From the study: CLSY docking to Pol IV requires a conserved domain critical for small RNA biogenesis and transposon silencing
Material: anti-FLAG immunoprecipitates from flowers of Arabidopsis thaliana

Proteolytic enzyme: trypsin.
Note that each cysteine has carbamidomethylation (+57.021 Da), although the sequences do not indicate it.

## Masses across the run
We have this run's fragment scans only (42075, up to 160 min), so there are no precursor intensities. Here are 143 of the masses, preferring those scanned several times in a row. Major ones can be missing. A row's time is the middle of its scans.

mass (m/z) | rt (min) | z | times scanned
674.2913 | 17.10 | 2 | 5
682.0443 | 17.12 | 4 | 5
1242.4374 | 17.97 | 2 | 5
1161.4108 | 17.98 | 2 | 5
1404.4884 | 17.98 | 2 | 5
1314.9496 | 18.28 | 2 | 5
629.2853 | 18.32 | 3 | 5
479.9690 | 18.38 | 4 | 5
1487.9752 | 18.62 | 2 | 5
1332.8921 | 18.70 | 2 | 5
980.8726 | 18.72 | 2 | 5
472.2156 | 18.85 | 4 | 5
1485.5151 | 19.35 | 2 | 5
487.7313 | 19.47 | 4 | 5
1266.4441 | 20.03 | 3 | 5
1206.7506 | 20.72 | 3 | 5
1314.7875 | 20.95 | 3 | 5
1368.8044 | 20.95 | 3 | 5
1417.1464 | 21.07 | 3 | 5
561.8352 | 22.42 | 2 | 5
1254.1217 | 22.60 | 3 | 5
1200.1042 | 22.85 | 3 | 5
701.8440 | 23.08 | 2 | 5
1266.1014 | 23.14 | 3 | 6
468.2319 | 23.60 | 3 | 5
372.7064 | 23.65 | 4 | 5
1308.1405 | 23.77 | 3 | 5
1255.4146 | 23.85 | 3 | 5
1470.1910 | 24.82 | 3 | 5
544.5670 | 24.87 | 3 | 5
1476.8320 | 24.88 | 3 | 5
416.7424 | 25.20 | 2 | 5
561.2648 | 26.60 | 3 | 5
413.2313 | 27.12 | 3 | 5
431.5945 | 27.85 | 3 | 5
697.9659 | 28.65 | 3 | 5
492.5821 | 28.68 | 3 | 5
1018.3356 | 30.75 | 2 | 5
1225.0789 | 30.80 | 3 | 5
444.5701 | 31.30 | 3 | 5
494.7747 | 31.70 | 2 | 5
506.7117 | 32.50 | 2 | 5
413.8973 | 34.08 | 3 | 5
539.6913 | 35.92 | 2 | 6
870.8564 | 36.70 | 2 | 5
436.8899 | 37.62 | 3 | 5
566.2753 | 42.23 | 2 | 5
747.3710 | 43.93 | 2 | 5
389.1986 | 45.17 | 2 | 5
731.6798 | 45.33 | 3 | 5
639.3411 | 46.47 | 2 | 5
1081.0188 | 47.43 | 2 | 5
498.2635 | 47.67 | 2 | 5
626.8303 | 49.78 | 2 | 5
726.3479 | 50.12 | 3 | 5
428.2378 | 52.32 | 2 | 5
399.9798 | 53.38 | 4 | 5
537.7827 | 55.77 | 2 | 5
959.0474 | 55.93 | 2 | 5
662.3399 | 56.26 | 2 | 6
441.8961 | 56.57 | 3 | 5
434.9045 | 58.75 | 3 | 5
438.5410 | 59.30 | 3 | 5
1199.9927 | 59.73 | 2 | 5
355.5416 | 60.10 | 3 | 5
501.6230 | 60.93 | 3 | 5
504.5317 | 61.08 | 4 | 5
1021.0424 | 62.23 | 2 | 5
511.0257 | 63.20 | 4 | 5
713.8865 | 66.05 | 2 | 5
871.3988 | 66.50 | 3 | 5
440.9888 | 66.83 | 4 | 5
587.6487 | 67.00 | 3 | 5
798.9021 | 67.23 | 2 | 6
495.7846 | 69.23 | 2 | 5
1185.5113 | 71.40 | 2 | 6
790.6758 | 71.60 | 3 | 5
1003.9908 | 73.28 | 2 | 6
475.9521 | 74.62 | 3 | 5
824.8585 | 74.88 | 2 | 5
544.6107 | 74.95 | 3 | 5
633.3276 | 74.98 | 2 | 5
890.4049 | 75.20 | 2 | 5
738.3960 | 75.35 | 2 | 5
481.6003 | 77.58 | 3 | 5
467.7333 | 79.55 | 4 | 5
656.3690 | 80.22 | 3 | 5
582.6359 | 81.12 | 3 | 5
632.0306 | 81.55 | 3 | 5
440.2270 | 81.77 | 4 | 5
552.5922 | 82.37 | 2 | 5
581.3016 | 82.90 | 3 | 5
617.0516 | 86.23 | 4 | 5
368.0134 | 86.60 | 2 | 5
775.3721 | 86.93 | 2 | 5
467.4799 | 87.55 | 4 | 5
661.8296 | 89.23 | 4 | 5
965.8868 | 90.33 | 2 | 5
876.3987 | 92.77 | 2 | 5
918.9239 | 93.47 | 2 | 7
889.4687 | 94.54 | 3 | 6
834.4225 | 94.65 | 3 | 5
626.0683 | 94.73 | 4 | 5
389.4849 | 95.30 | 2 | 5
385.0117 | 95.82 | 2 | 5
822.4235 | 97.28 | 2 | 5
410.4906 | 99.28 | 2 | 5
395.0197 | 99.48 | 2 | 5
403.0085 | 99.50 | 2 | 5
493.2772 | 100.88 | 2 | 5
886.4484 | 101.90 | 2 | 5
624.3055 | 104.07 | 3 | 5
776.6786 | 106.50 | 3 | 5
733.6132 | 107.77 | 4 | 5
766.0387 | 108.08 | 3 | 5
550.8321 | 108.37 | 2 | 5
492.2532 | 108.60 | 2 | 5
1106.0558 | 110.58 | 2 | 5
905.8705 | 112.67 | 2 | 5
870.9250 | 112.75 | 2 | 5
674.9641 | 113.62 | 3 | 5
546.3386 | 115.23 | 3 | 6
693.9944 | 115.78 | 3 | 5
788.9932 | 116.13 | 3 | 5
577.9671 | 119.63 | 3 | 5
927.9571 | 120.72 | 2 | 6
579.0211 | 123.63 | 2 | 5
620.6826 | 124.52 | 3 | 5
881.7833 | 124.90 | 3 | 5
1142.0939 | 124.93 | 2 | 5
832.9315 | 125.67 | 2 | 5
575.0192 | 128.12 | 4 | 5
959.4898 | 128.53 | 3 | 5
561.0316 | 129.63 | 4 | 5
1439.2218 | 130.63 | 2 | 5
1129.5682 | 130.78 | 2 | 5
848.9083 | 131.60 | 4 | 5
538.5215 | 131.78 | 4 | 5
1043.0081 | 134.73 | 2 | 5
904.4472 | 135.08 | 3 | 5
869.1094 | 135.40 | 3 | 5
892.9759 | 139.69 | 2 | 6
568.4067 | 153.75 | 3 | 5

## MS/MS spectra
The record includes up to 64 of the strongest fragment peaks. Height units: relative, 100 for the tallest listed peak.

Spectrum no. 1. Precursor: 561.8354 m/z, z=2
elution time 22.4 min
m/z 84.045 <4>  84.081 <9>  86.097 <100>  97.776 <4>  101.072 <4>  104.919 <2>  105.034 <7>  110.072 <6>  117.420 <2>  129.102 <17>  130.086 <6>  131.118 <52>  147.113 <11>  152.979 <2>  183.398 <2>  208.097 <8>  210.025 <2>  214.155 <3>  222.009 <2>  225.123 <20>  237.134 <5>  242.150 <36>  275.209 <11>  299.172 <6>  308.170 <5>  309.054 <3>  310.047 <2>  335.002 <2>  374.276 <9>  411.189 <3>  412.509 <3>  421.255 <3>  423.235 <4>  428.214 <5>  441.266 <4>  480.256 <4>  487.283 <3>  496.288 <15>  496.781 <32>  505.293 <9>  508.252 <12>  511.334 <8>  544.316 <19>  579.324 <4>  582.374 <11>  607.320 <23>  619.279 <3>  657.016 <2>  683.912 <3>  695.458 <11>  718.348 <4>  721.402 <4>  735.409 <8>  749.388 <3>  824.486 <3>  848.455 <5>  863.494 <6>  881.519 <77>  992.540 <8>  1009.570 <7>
ID: LQGEIAHVKK, probability 99%
From: Keratin, type II cytoskeletal 2 epidermal (KRT2, P35908, Homo sapiens) (or a close relative), a common contaminant
Peak identities:
m/z 84.045 <4>[imm. E-H2O]  84.081 <9>[imm. K-NH3]  86.097 <100>[imm. L/I]  97.776 <4>[?]  101.072 <4>[imm. Q]  104.919 <2>[?]  105.034 <7>[?]  110.072 <6>[imm. H]  117.420 <2>[?]  129.102 <17>[y1-H2O]  130.086 <6>[y1-NH3]  131.118 <52>[?]  147.113 <11>[y1]  152.979 <2>[?]  183.398 <2>[?]  208.097 <8>[?]  210.025 <2>[?]  214.155 <3>[a2]  222.009 <2>[?]  225.123 <20>[b2-NH3]  237.134 <5>[internal-HV]  242.150 <36>[b2]  275.209 <11>[y2]  299.172 <6>[b3]  308.170 <5>[internal-AHV]  309.054 <3>[?]  310.047 <2>[?]  335.002 <2>[?]  374.276 <9>[y3]  411.189 <3>[b4-NH3]  412.509 <3>[?]  421.255 <3>[internal-IAHV]  423.235 <4>[?]  428.214 <5>[b4]  441.266 <4>[y8++]  480.256 <4>[?]  487.283 <3>[?]  496.288 <15>[y9-H2O++]  496.781 <32>[y9-NH3++]  505.293 <9>[y9++]  508.252 <12>[?]  511.334 <8>[y4]  544.316 <19>[?]  579.324 <4>[?]  582.374 <11>[y5]  607.320 <23>[?]  619.279 <3>[?]  657.016 <2>[?]  683.912 <3>[?]  695.458 <11>[y6]  718.348 <4>[?]  721.402 <4>[a7]  735.409 <8>[?]  749.388 <3>[b7]  824.486 <3>[y7]  848.455 <5>[b8]  863.494 <6>[y8-H2O]  881.519 <77>[y8]  992.540 <8>[y9-NH3]  1009.570 <7>[y9]

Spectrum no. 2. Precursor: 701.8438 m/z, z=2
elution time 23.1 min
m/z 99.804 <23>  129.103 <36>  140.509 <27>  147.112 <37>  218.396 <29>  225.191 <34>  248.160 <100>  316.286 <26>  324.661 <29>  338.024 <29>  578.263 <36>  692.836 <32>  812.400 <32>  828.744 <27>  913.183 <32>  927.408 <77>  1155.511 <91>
ID: GKREPEDDIDTK, probability 90%
From: Nucleolin 1 (NUCL1, Q9FVQ1)
Peak identities:
m/z 99.804 <23>[?]  129.103 <36>[y1-H2O]  140.509 <27>[?]  147.112 <37>[y1]  218.396 <29>[?]  225.191 <34>[?]  248.160 <100>[y2]  316.286 <26>[?]  324.661 <29>[?]  338.024 <29>[?]  578.263 <36>[b10++]  692.836 <32>[parent-H2O++]  812.400 <32>[b7]  828.744 <27>[?]  913.183 <32>[?]  927.408 <77>[b8]  1155.511 <91>[b10]

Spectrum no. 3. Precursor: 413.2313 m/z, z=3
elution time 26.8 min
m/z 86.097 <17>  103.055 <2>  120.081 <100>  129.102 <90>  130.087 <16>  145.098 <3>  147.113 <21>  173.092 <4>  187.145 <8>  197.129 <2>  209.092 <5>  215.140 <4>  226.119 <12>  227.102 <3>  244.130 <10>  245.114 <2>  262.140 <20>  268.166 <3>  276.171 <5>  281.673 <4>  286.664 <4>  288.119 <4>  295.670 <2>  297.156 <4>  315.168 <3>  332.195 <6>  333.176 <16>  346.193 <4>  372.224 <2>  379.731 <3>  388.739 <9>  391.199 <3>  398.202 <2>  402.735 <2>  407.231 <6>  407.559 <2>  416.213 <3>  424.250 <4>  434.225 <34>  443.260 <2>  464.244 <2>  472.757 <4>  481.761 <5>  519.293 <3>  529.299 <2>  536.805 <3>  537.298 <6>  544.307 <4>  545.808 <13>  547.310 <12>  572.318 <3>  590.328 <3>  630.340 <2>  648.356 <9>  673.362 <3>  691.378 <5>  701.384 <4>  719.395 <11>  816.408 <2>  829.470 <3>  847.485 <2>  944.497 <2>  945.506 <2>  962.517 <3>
ID: KSKEFALEASK, probability 90%
From: Uncharacterized protein T6L1.21 (T6L1.21, Q9CAA2)
Peak identities:
m/z 86.097 <17>[imm. L/I]  103.055 <2>[?]  120.081 <100>[imm. F]  129.102 <90>[y1-H2O]  130.087 <16>[y1-NH3]  145.098 <3>[?]  147.113 <21>[y1]  173.092 <4>[?]  187.145 <8>[?]  197.129 <2>[?]  209.092 <5>[?]  215.140 <4>[?]  226.119 <12>[?]  227.102 <3>[?]  244.130 <10>[?]  245.114 <2>[?]  262.140 <20>[?]  268.166 <3>[?]  276.171 <5>[?]  281.673 <4>[?]  286.664 <4>[?]  288.119 <4>[internal-EAS]  295.670 <2>[?]  297.156 <4>[?]  315.168 <3>[?]  332.195 <6>[internal-FAL]  333.176 <16>[?]  346.193 <4>[b6++]  372.224 <2>[?]  379.731 <3>[?]  388.739 <9>[?]  391.199 <3>[?]  398.202 <2>[?]  402.735 <2>[b7++]  407.231 <6>[parent-H2O+++]  407.559 <2>[parent-NH3+++]  416.213 <3>[y4-H2O]  424.250 <4>[?]  434.225 <34>[y4]  443.260 <2>[?]  464.244 <2>[?]  472.757 <4>[?]  481.761 <5>[?]  519.293 <3>[?]  529.299 <2>[y5-H2O]  536.805 <3>[?]  537.298 <6>[?]  544.307 <4>[?]  545.808 <13>[?]  547.310 <12>[y5]  572.318 <3>[?]  590.328 <3>[?]  630.340 <2>[?]  648.356 <9>[?]  673.362 <3>[b6-H2O]  691.378 <5>[b6]  701.384 <4>[?]  719.395 <11>[?]  816.408 <2>[?]  829.470 <3>[?]  847.485 <2>[?]  944.497 <2>[?]  945.506 <2>[?]  962.517 <3>[?]

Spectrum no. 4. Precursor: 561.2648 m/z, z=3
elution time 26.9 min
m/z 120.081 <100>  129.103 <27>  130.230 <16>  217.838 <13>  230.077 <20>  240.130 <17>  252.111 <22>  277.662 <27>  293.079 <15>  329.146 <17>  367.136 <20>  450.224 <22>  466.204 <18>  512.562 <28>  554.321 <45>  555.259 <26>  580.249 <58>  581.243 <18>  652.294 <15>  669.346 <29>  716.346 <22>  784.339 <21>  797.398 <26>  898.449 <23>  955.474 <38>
ID: HNDVNFGTQDHNRK, probability 99%
From: Beta-D-glucopyranosyl abscisate beta-glucosidase (BGLU18, Q9SE50)
Peak identities:
m/z 120.081 <100>[imm. F]  129.103 <27>[y1-H2O]  130.230 <16>[?]  217.838 <13>[?]  230.077 <20>[internal-ND]  240.130 <17>[?]  252.111 <22>[b2]  277.662 <27>[y4++]  293.079 <15>[?]  329.146 <17>[internal-NDV]  367.136 <20>[b3]  450.224 <22>[?]  466.204 <18>[b4]  512.562 <28>[?]  554.321 <45>[y4]  555.259 <26>[parent-H2O+++]  580.249 <58>[b5]  581.243 <18>[?]  652.294 <15>[?]  669.346 <29>[y5]  716.346 <22>[?]  784.339 <21>[b7]  797.398 <26>[y6]  898.449 <23>[y7]  955.474 <38>[y8]

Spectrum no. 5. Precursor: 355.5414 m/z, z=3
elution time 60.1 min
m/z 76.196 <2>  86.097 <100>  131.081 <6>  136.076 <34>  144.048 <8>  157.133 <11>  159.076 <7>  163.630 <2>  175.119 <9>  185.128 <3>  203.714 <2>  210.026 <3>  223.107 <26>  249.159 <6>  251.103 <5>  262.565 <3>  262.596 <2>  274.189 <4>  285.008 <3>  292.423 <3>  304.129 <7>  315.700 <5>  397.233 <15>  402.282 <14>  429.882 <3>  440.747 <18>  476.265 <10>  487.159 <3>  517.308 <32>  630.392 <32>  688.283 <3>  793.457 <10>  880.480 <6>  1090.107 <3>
ID: LASYLDKVR, probability 99%
From: Keratin, type I cytoskeletal 10 (KRT10, P13645, Homo sapiens) (or a close relative), a common contaminant
Peak identities:
m/z 76.196 <2>[?]  86.097 <100>[imm. L/I]  131.081 <6>[internal-AS-CO]  136.076 <34>[imm. Y]  144.048 <8>[?]  157.133 <11>[a2]  159.076 <7>[internal-AS]  163.630 <2>[?]  175.119 <9>[y1]  185.128 <3>[b2]  203.714 <2>[?]  210.026 <3>[?]  223.107 <26>[internal-SY-CO]  249.159 <6>[?]  251.103 <5>[internal-SY]  262.565 <3>[?]  262.596 <2>[?]  274.189 <4>[y2]  285.008 <3>[?]  292.423 <3>[?]  304.129 <7>[?]  315.700 <5>[y5++]  397.233 <15>[y6++]  402.282 <14>[y3]  429.882 <3>[?]  440.747 <18>[y7++]  476.265 <10>[y8++]  487.159 <3>[?]  517.308 <32>[y4]  630.392 <32>[y5]  688.283 <3>[?]  793.457 <10>[y6]  880.480 <6>[y7]  1090.107 <3>[?]

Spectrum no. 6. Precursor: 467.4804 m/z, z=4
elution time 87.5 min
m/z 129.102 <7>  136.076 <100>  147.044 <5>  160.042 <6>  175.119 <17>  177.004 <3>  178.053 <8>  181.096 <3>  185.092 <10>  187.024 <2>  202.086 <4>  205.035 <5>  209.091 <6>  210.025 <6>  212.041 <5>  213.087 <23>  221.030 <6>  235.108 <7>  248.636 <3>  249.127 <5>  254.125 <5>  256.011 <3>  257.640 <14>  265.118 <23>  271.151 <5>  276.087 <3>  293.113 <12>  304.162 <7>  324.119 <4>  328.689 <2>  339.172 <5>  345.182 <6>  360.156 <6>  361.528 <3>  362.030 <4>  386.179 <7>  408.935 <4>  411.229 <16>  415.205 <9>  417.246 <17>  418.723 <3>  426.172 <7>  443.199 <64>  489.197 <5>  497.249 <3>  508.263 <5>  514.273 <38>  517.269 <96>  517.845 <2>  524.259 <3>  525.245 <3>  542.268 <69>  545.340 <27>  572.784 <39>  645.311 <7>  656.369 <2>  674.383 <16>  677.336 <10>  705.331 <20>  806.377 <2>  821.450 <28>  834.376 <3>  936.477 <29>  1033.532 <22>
ID: NRDGVYEPDFEKLER, probability 99%
From: Chlorophyll a-b binding protein, chloroplastic (AN1_LOCUS1714, A0A654EA44)
Peak identities:
m/z 129.102 <7>[?]  136.076 <100>[imm. Y]  147.044 <5>[?]  160.042 <6>[?]  175.119 <17>[y1]  177.004 <3>[?]  178.053 <8>[?]  181.096 <3>[?]  185.092 <10>[internal-PD-CO]  187.024 <2>[?]  202.086 <4>[?]  205.035 <5>[?]  209.091 <6>[?]  210.025 <6>[?]  212.041 <5>[?]  213.087 <23>[internal-PD]  221.030 <6>[?]  235.108 <7>[?]  248.636 <3>[?]  249.127 <5>[?]  254.125 <5>[b2-NH3]  256.011 <3>[?]  257.640 <14>[?]  265.118 <23>[internal-YE-CO]  271.151 <5>[b2]  276.087 <3>[?]  293.113 <12>[internal-YE]  304.162 <7>[y2]  324.119 <4>[?]  328.689 <2>[y5-H2O++]  339.172 <5>[?]  345.182 <6>[y8+++]  360.156 <6>[internal-PDF]  361.528 <3>[?]  362.030 <4>[?]  386.179 <7>[b3]  408.935 <4>[?]  411.229 <16>[y6++]  415.205 <9>[a4]  417.246 <17>[y3]  418.723 <3>[?]  426.172 <7>[b4-NH3]  443.199 <64>[b4]  489.197 <5>[internal-EPDF]  497.249 <3>[?]  508.263 <5>[y8-H2O++]  514.273 <38>[a5]  517.269 <96>[y8++]  517.845 <2>[?]  524.259 <3>[b5-H2O]  525.245 <3>[b5-NH3]  542.268 <69>[b5]  545.340 <27>[y4]  572.784 <39>[y9-H2O++]  645.311 <7>[?]  656.369 <2>[y5-H2O]  674.383 <16>[y5]  677.336 <10>[a6]  705.331 <20>[b6]  806.377 <2>[a7]  821.450 <28>[y6]  834.376 <3>[b7]  936.477 <29>[y7]  1033.532 <22>[y8]

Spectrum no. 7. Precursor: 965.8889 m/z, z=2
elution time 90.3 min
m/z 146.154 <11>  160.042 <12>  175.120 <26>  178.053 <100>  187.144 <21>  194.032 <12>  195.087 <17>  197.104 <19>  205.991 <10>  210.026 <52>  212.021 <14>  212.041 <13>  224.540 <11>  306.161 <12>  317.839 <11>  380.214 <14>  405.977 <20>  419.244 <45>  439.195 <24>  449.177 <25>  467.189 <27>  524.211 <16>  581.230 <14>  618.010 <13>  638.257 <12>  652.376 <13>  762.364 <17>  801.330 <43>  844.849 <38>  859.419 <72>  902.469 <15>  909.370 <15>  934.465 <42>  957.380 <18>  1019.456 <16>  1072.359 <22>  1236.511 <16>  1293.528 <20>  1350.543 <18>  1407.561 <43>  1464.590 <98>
ID: [+42.0106]-AESHGGGGGCCPPMDLMR, probability 99%
From: V-type proton ATPase subunit a2 (VHA-a2, Q9SJT7)
Peak identities:
m/z 146.154 <11>[?]  160.042 <12>[?]  175.120 <26>[y1]  178.053 <100>[?]  187.144 <21>[?]  194.032 <12>[?]  195.087 <17>[internal-HG]  197.104 <19>[?]  205.991 <10>[?]  210.026 <52>[?]  212.021 <14>[?]  212.041 <13>[?]  224.540 <11>[?]  306.161 <12>[y2]  317.839 <11>[?]  380.214 <14>[?]  405.977 <20>[?]  419.244 <45>[y3]  439.195 <24>[a4]  449.177 <25>[b4-H2O]  467.189 <27>[b4]  524.211 <16>[b5]  581.230 <14>[b6]  618.010 <13>[?]  638.257 <12>[b7]  652.376 <13>[?]  762.364 <17>[y6]  801.330 <43>[y15++]  844.849 <38>[y16++]  859.419 <72>[y7]  902.469 <15>[?]  909.370 <15>[y17++]  934.465 <42>[?]  957.380 <18>[parent-NH3++]  1019.456 <16>[y8]  1072.359 <22>[b11]  1236.511 <16>[y10]  1293.528 <20>[y11]  1350.543 <18>[y12]  1407.561 <43>[y13]  1464.590 <98>[y14]

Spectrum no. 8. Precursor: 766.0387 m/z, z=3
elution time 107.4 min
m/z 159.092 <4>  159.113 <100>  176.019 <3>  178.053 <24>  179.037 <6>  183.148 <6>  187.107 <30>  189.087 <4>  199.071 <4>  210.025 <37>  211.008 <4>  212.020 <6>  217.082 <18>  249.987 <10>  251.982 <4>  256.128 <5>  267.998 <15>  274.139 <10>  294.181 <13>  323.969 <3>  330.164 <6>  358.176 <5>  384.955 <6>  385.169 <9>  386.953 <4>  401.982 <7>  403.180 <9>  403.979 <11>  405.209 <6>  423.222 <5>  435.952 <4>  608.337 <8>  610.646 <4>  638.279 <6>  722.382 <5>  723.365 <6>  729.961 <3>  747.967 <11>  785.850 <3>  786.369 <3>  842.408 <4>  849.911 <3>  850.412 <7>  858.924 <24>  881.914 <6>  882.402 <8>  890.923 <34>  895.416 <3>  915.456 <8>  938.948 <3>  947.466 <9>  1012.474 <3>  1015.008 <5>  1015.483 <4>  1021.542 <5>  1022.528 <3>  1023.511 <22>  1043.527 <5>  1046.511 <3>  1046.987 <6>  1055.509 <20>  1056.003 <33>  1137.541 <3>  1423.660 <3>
ID: SVSELPIM[+15.9949]HQDWLNGKEFK, carrying a sodium ion in place of a proton (+21.982 Da) at an undetermined site, probability 85%
Peak identities:
m/z 159.092 <4>[imm. W]  159.113 <100>[a2]  176.019 <3>[?]  178.053 <24>[?]  179.037 <6>[?]  183.148 <6>[?]  187.107 <30>[b2]  189.087 <4>[internal-SE-CO]  199.071 <4>[internal-SE-H2O]  210.025 <37>[?]  211.008 <4>[?]  212.020 <6>[?]  217.082 <18>[internal-SE]  249.987 <10>[?]  251.982 <4>[?]  256.128 <5>[b3-H2O]  267.998 <15>[?]  274.139 <10>[b3]  294.181 <13>[y2]  323.969 <3>[?]  330.164 <6>[internal-SEL]  358.176 <5>[internal-PIM[+15.9949]]  384.955 <6>[?]  385.169 <9>[b4-H2O]  386.953 <4>[?]  401.982 <7>[?]  403.180 <9>[b4]  403.979 <11>[?]  405.209 <6>[y3-H2O]  423.222 <5>[y3]  435.952 <4>[?]  608.337 <8>[y5]  610.646 <4>[?]  638.279 <6>[b11++]  722.382 <5>[y6]  723.365 <6>[?]  729.961 <3>[?]  747.967 <11>[?]  785.850 <3>[y12++]  786.369 <3>[?]  842.408 <4>[y13++]  849.911 <3>[?]  850.412 <7>[?]  858.924 <24>[y14-CH4SO++]  881.914 <6>[y14-H2O++]  882.402 <8>[y14-NH3++]  890.923 <34>[y14++]  895.416 <3>[?]  915.456 <8>[?]  938.948 <3>[y15-NH3++]  947.466 <9>[y15++]  1012.474 <3>[?]  1015.008 <5>[?]  1015.483 <4>[?]  1021.542 <5>[y8]  1022.528 <3>[?]  1023.511 <22>[?]  1043.527 <5>[?]  1046.511 <3>[y17-H2O++]  1046.987 <6>[y17-NH3++]  1055.509 <20>[y17++]  1056.003 <33>[y17++ M+1]  1137.541 <3>[?]  1423.660 <3>[y11]

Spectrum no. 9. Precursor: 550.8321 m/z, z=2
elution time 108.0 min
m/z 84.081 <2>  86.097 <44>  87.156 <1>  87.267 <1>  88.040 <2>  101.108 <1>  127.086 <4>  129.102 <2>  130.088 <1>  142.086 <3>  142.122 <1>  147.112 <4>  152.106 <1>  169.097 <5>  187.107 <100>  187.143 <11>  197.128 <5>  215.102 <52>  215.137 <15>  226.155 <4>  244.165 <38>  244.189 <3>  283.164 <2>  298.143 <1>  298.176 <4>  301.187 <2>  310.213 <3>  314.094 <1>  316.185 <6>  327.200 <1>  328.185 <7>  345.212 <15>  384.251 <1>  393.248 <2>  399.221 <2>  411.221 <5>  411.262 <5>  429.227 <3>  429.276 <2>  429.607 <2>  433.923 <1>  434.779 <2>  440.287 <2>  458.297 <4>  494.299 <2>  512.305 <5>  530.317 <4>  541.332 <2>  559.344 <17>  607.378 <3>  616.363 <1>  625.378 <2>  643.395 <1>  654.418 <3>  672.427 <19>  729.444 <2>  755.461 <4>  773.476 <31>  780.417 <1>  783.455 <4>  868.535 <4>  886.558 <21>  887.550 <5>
ID: DVLTITLTPK, probability 99%
Peak identities:
m/z 84.081 <2>[imm. K-NH3]  86.097 <44>[imm. L/I]  87.156 <1>[?]  87.267 <1>[?]  88.040 <2>[a1]  101.108 <1>[imm. K]  127.086 <4>[?]  129.102 <2>[y1-H2O]  130.088 <1>[y1-NH3]  142.086 <3>[?]  142.122 <1>[?]  147.112 <4>[y1]  152.106 <1>[?]  169.097 <5>[?]  187.107 <100>[a2]  187.143 <11>[internal-LT-CO]  197.128 <5>[internal-LT-H2O]  215.102 <52>[b2]  215.137 <15>[internal-LT]  226.155 <4>[y2-H2O]  244.165 <38>[y2]  244.189 <3>[?]  283.164 <2>[?]  298.143 <1>[?]  298.176 <4>[internal-TIT-H2O]  301.187 <2>[?]  310.213 <3>[?]  314.094 <1>[?]  316.185 <6>[internal-TIT]  327.200 <1>[y3-H2O]  328.185 <7>[b3]  345.212 <15>[y3]  384.251 <1>[?]  393.248 <2>[?]  399.221 <2>[?]  411.221 <5>[b4-H2O]  411.262 <5>[?]  429.227 <3>[?]  429.276 <2>[?]  429.607 <2>[?]  433.923 <1>[?]  434.779 <2>[y8-H2O++]  440.287 <2>[y4-H2O]  458.297 <4>[y4]  494.299 <2>[?]  512.305 <5>[?]  530.317 <4>[?]  541.332 <2>[y5-H2O]  559.344 <17>[y5]  607.378 <3>[?]  616.363 <1>[?]  625.378 <2>[?]  643.395 <1>[?]  654.418 <3>[y6-H2O]  672.427 <19>[y6]  729.444 <2>[?]  755.461 <4>[y7-H2O]  773.476 <31>[y7]  780.417 <1>[?]  783.455 <4>[?]  868.535 <4>[?]  886.558 <21>[y8]  887.550 <5>[?]

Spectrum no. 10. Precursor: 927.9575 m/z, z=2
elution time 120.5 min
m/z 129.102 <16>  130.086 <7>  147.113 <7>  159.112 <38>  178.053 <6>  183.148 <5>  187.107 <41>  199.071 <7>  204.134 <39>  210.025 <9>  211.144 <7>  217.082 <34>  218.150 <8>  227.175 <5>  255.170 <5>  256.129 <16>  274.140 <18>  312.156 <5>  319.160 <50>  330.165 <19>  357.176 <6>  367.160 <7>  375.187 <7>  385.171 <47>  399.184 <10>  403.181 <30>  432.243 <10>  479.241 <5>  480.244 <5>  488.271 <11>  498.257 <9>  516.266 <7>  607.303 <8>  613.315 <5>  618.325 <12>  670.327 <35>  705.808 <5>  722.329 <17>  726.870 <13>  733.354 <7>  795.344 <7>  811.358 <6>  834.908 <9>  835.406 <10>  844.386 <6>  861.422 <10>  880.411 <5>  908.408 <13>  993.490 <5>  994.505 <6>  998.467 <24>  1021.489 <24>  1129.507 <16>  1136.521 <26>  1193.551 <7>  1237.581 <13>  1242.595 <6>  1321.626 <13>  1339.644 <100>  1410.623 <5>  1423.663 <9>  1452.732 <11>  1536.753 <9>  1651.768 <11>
Compared with scan 8, this peptide measures about 441.19 Da lighter. The peaks in common include that scan's b2, b3 and b4. Moved by the same mass, divided by the ion's charge: that scan's y14++ to 670.327 (y11++ here), y15++ to 726.870 (y12++ here), y17++ to 834.908 (y14++ here).
ID: SVSELPIMHQDWLN[+0.9840]GK, probability 99%
Peak identities:
m/z 129.102 <16>[y1-H2O]  130.086 <7>[y1-NH3]  147.113 <7>[y1]  159.112 <38>[a2]  178.053 <6>[?]  183.148 <5>[internal-LP-CO]  187.107 <41>[b2]  199.071 <7>[internal-SE-H2O]  204.134 <39>[y2]  210.025 <9>[?]  211.144 <7>[internal-LP]  217.082 <34>[internal-SE]  218.150 <8>[?]  227.175 <5>[?]  255.170 <5>[?]  256.129 <16>[b3-H2O]  274.140 <18>[b3]  312.156 <5>[internal-SEL-H2O]  319.160 <50>[y3]  330.165 <19>[internal-SEL]  357.176 <6>[?]  367.160 <7>[?]  375.187 <7>[a4]  385.171 <47>[b4-H2O]  399.184 <10>[?]  403.181 <30>[b4]  432.243 <10>[y4]  479.241 <5>[internal-PIMH]  480.244 <5>[?]  488.271 <11>[a5]  498.257 <9>[b5-H2O]  516.266 <7>[b5]  607.303 <8>[internal-PIMHQ]  613.315 <5>[b6]  618.325 <12>[y5]  670.327 <35>[y11++]  705.808 <5>[?]  722.329 <17>[internal-PIMHQD]  726.870 <13>[y12++]  733.354 <7>[y6]  795.344 <7>[?]  811.358 <6>[?]  834.908 <9>[y14++]  835.406 <10>[y14++ M+1]  844.386 <6>[y7-NH3]  861.422 <10>[?]  880.411 <5>[?]  908.408 <13>[?]  993.490 <5>[?]  994.505 <6>[b9]  998.467 <24>[y8]  1021.489 <24>[?]  1129.507 <16>[y9]  1136.521 <26>[?]  1193.551 <7>[?]  1237.581 <13>[b11]  1242.595 <6>[y10]  1321.626 <13>[y11-H2O]  1339.644 <100>[y11]  1410.623 <5>[?]  1423.663 <9>[b12]  1452.732 <11>[y12]  1536.753 <9>[b13]  1651.768 <11>[b14]

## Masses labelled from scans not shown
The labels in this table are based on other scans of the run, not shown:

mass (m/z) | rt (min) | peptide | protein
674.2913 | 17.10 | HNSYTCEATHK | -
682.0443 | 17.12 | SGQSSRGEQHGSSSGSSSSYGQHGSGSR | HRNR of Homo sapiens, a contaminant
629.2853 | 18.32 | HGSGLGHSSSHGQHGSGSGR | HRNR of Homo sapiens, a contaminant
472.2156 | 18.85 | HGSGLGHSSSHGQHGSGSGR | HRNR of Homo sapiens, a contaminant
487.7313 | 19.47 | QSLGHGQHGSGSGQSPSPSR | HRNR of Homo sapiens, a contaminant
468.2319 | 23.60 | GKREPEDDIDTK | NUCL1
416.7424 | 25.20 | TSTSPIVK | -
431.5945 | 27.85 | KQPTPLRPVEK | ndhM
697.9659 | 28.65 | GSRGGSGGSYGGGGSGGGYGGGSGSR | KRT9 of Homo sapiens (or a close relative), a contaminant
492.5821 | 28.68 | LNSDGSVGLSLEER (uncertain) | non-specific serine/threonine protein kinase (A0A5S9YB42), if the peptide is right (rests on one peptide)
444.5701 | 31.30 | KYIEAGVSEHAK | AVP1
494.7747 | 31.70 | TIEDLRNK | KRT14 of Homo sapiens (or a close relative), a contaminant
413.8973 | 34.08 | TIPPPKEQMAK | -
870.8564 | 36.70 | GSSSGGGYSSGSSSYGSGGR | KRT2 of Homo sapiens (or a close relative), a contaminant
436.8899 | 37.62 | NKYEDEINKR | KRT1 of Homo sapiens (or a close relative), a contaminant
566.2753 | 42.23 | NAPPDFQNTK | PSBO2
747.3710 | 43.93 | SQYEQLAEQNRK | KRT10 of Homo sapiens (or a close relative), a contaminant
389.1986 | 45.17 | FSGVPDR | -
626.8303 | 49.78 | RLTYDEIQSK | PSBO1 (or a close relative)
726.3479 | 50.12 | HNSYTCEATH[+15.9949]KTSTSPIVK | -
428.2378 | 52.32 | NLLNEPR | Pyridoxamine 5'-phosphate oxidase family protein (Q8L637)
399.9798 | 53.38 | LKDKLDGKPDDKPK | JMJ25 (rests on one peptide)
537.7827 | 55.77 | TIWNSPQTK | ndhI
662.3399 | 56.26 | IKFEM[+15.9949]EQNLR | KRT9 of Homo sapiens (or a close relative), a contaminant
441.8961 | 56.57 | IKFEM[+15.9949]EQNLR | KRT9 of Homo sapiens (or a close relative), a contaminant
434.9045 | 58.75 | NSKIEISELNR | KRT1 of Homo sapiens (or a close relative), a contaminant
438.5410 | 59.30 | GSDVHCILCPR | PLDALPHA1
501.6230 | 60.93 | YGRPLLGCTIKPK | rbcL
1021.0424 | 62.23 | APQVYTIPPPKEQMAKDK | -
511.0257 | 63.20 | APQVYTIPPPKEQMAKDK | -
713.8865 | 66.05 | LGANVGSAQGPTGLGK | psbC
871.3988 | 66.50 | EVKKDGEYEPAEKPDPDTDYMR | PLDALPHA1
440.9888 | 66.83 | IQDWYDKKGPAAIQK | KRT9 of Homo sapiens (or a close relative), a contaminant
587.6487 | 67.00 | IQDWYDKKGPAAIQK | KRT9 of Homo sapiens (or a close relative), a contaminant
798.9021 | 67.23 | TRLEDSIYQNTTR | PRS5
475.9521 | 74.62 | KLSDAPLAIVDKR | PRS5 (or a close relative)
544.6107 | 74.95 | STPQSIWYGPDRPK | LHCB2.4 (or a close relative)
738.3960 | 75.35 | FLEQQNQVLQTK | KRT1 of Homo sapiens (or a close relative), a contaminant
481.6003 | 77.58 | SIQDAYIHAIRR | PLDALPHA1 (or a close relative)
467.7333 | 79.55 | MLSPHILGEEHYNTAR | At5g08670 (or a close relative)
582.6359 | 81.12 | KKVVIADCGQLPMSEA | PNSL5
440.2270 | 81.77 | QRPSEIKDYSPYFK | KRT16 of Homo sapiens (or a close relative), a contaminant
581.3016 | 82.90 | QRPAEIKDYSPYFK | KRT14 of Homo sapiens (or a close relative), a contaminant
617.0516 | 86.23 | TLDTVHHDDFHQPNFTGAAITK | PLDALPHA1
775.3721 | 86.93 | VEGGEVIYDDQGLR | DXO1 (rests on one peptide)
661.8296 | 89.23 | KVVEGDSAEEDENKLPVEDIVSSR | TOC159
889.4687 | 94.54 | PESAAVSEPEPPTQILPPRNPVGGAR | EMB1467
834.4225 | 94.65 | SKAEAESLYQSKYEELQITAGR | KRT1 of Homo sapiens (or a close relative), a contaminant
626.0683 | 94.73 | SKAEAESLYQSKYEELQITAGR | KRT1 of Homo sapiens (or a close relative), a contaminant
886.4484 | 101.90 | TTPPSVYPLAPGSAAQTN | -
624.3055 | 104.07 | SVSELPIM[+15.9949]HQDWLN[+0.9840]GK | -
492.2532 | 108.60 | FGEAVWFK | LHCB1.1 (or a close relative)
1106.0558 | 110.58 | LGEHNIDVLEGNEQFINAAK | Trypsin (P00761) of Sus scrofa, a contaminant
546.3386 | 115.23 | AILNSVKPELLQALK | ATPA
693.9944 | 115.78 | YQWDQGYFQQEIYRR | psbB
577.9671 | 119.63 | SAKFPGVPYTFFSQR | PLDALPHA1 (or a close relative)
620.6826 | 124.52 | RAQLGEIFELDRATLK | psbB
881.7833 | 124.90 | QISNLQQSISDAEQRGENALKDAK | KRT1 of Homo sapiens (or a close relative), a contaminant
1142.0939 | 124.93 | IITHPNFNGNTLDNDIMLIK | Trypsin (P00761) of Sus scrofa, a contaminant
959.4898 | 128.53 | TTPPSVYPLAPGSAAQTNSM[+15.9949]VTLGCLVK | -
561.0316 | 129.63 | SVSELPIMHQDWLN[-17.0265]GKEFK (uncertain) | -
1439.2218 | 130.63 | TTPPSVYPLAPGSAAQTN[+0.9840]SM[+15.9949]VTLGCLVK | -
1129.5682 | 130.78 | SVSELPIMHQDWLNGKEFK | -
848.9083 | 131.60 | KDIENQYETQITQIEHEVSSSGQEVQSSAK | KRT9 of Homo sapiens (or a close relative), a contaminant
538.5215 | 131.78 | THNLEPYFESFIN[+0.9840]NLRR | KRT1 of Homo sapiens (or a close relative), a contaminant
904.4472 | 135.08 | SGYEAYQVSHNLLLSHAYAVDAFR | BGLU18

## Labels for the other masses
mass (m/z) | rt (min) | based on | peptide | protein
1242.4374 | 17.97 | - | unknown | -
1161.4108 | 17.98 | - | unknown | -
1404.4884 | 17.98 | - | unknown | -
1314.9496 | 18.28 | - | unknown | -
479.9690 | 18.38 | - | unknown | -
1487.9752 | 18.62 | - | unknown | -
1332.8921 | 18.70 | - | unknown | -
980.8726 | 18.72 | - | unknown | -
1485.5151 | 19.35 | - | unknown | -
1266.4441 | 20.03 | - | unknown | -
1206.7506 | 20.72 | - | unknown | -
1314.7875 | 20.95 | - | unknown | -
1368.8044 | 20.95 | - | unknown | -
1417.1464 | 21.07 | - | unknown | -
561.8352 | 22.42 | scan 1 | LQGEIAHVKK | KRT2 of Homo sapiens (or a close relative), a contaminant
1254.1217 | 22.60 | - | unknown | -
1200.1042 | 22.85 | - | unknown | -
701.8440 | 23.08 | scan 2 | GKREPEDDIDTK | NUCL1
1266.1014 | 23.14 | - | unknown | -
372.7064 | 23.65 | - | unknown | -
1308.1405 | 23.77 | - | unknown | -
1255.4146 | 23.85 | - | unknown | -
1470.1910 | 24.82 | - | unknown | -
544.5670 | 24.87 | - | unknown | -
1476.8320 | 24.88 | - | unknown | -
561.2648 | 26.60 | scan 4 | HNDVNFGTQDHNRK | BGLU18
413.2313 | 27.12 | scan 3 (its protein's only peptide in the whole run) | KSKEFALEASK | T6L1.21 (rests on one peptide)
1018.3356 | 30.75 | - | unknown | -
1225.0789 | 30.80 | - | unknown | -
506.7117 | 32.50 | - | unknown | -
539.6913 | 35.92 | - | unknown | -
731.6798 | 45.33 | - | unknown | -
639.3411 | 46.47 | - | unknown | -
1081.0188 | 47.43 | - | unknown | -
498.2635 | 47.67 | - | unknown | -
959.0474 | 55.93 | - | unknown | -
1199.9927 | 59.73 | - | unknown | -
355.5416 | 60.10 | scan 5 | LASYLDKVR | KRT10 of Homo sapiens (or a close relative), a contaminant
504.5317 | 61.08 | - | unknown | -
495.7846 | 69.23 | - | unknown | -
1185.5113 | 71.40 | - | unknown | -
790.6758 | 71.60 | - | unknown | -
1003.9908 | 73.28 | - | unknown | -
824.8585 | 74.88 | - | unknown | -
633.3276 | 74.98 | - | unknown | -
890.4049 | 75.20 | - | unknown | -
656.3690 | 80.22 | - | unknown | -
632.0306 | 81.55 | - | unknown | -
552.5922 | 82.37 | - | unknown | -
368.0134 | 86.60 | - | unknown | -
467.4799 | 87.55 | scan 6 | NRDGVYEPDFEKLER | Chlorophyll a-b binding protein, chloroplastic (A0A654EA44)
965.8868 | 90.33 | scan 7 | [+42.0106]-AESHGGGGGCCPPMDLMR | VHA-a2
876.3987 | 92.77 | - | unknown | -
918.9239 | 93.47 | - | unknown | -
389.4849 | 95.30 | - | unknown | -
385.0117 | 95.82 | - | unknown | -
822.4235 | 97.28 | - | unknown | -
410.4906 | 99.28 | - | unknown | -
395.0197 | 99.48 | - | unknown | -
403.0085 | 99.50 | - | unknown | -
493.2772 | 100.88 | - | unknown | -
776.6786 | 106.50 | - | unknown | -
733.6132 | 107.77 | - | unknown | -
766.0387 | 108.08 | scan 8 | SVSELPIM[+15.9949]HQDWLNGKEFK, carrying a sodium ion in place of a proton (+21.982 Da) at an undetermined site | -
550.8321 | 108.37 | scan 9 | DVLTITLTPK | -
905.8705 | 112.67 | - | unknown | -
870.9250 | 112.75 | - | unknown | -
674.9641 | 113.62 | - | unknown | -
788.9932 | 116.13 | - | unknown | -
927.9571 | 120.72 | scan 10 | SVSELPIMHQDWLN[+0.9840]GK | -
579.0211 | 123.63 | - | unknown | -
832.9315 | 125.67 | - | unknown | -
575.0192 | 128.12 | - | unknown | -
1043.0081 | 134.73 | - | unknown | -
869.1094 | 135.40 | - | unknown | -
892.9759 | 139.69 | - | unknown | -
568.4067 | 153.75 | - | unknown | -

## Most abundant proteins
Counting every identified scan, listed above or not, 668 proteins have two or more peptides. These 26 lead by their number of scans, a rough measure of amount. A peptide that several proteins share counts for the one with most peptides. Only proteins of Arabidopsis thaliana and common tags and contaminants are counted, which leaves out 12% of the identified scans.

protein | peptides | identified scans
Keratin, type II cytoskeletal 1 (KRT1, P04264, Homo sapiens), a common contaminant | 78 | 588
Keratin, type I cytoskeletal 9 (KRT9, P35527, Homo sapiens), a common contaminant | 75 | 372
Keratin, type I cytoskeletal 10 (KRT10, P13645, Homo sapiens), a common contaminant | 54 | 323
Keratin, type II cytoskeletal 2 epidermal (KRT2, P35908, Homo sapiens), a common contaminant | 68 | 291
Phospholipase D alpha 1 (PLDALPHA1, Q38882) | 42 | 251
Hornerin (HRNR, Q86YZ3, Homo sapiens), a common contaminant | 30 | 139
COP1-interactive protein 1 (CIP1, F4JZY1) | 73 | 134
Keratin, type II cytoskeletal 5 (KRT5, P13647, Homo sapiens), a common contaminant | 41 | 123
Keratin, type I cytoskeletal 14 (KRT14, P02533, Homo sapiens), a common contaminant | 36 | 110
Beta-D-glucopyranosyl abscisate beta-glucosidase (BGLU18, Q9SE50) | 19 | 107
Trypsin (P00761, Sus scrofa), a common contaminant | 16 | 101
Nucleolin 1 (NUCL1, Q9FVQ1) | 31 | 91
Uncharacterized protein At4g12070/F16J13_140 (At4g12070, Q94B03) | 36 | 86
Photosynthetic NDH subunit of lumenal location 5, chloroplastic (PNSL5, Q9ASS6) | 19 | 68
Photosystem II CP47 reaction center protein (psbB, P56777) | 18 | 67
ATPase 1, plasma membrane-type (AHA1, P20649) | 30 | 64
V-type proton ATPase catalytic subunit A (VHA-A, O23654) | 29 | 64
Ribulose bisphosphate carboxylase large chain (rbcL, O03042) | 23 | 64
Photosystem II CP43 reaction center protein (psbC, P56778) | 15 | 64
Dbj|BAA84809.1 (MJC20.20, Q9FHX6) | 14 | 61
Oxygen-evolving enhancer protein 1-1, chloroplastic (PSBO1, P23321) | 21 | 60
V-type proton ATPase subunit B2 (VHA-B2, Q9SZN1) | 23 | 59
SNF2 domain-containing protein CLASSY 1 (CLSY1, Q9M297) | 30 | 56
ATP synthase subunit alpha, mitochondrial (ATPA, P92549) | 15 | 55
Ribose-phosphate pyrophosphokinase 5, chloroplastic (PRS5, O64888) | 15 | 52
Chlorophyll a-b binding protein 2, chloroplastic (LHCB1.1, P0CJ48) (or a close relative) | 10 | 52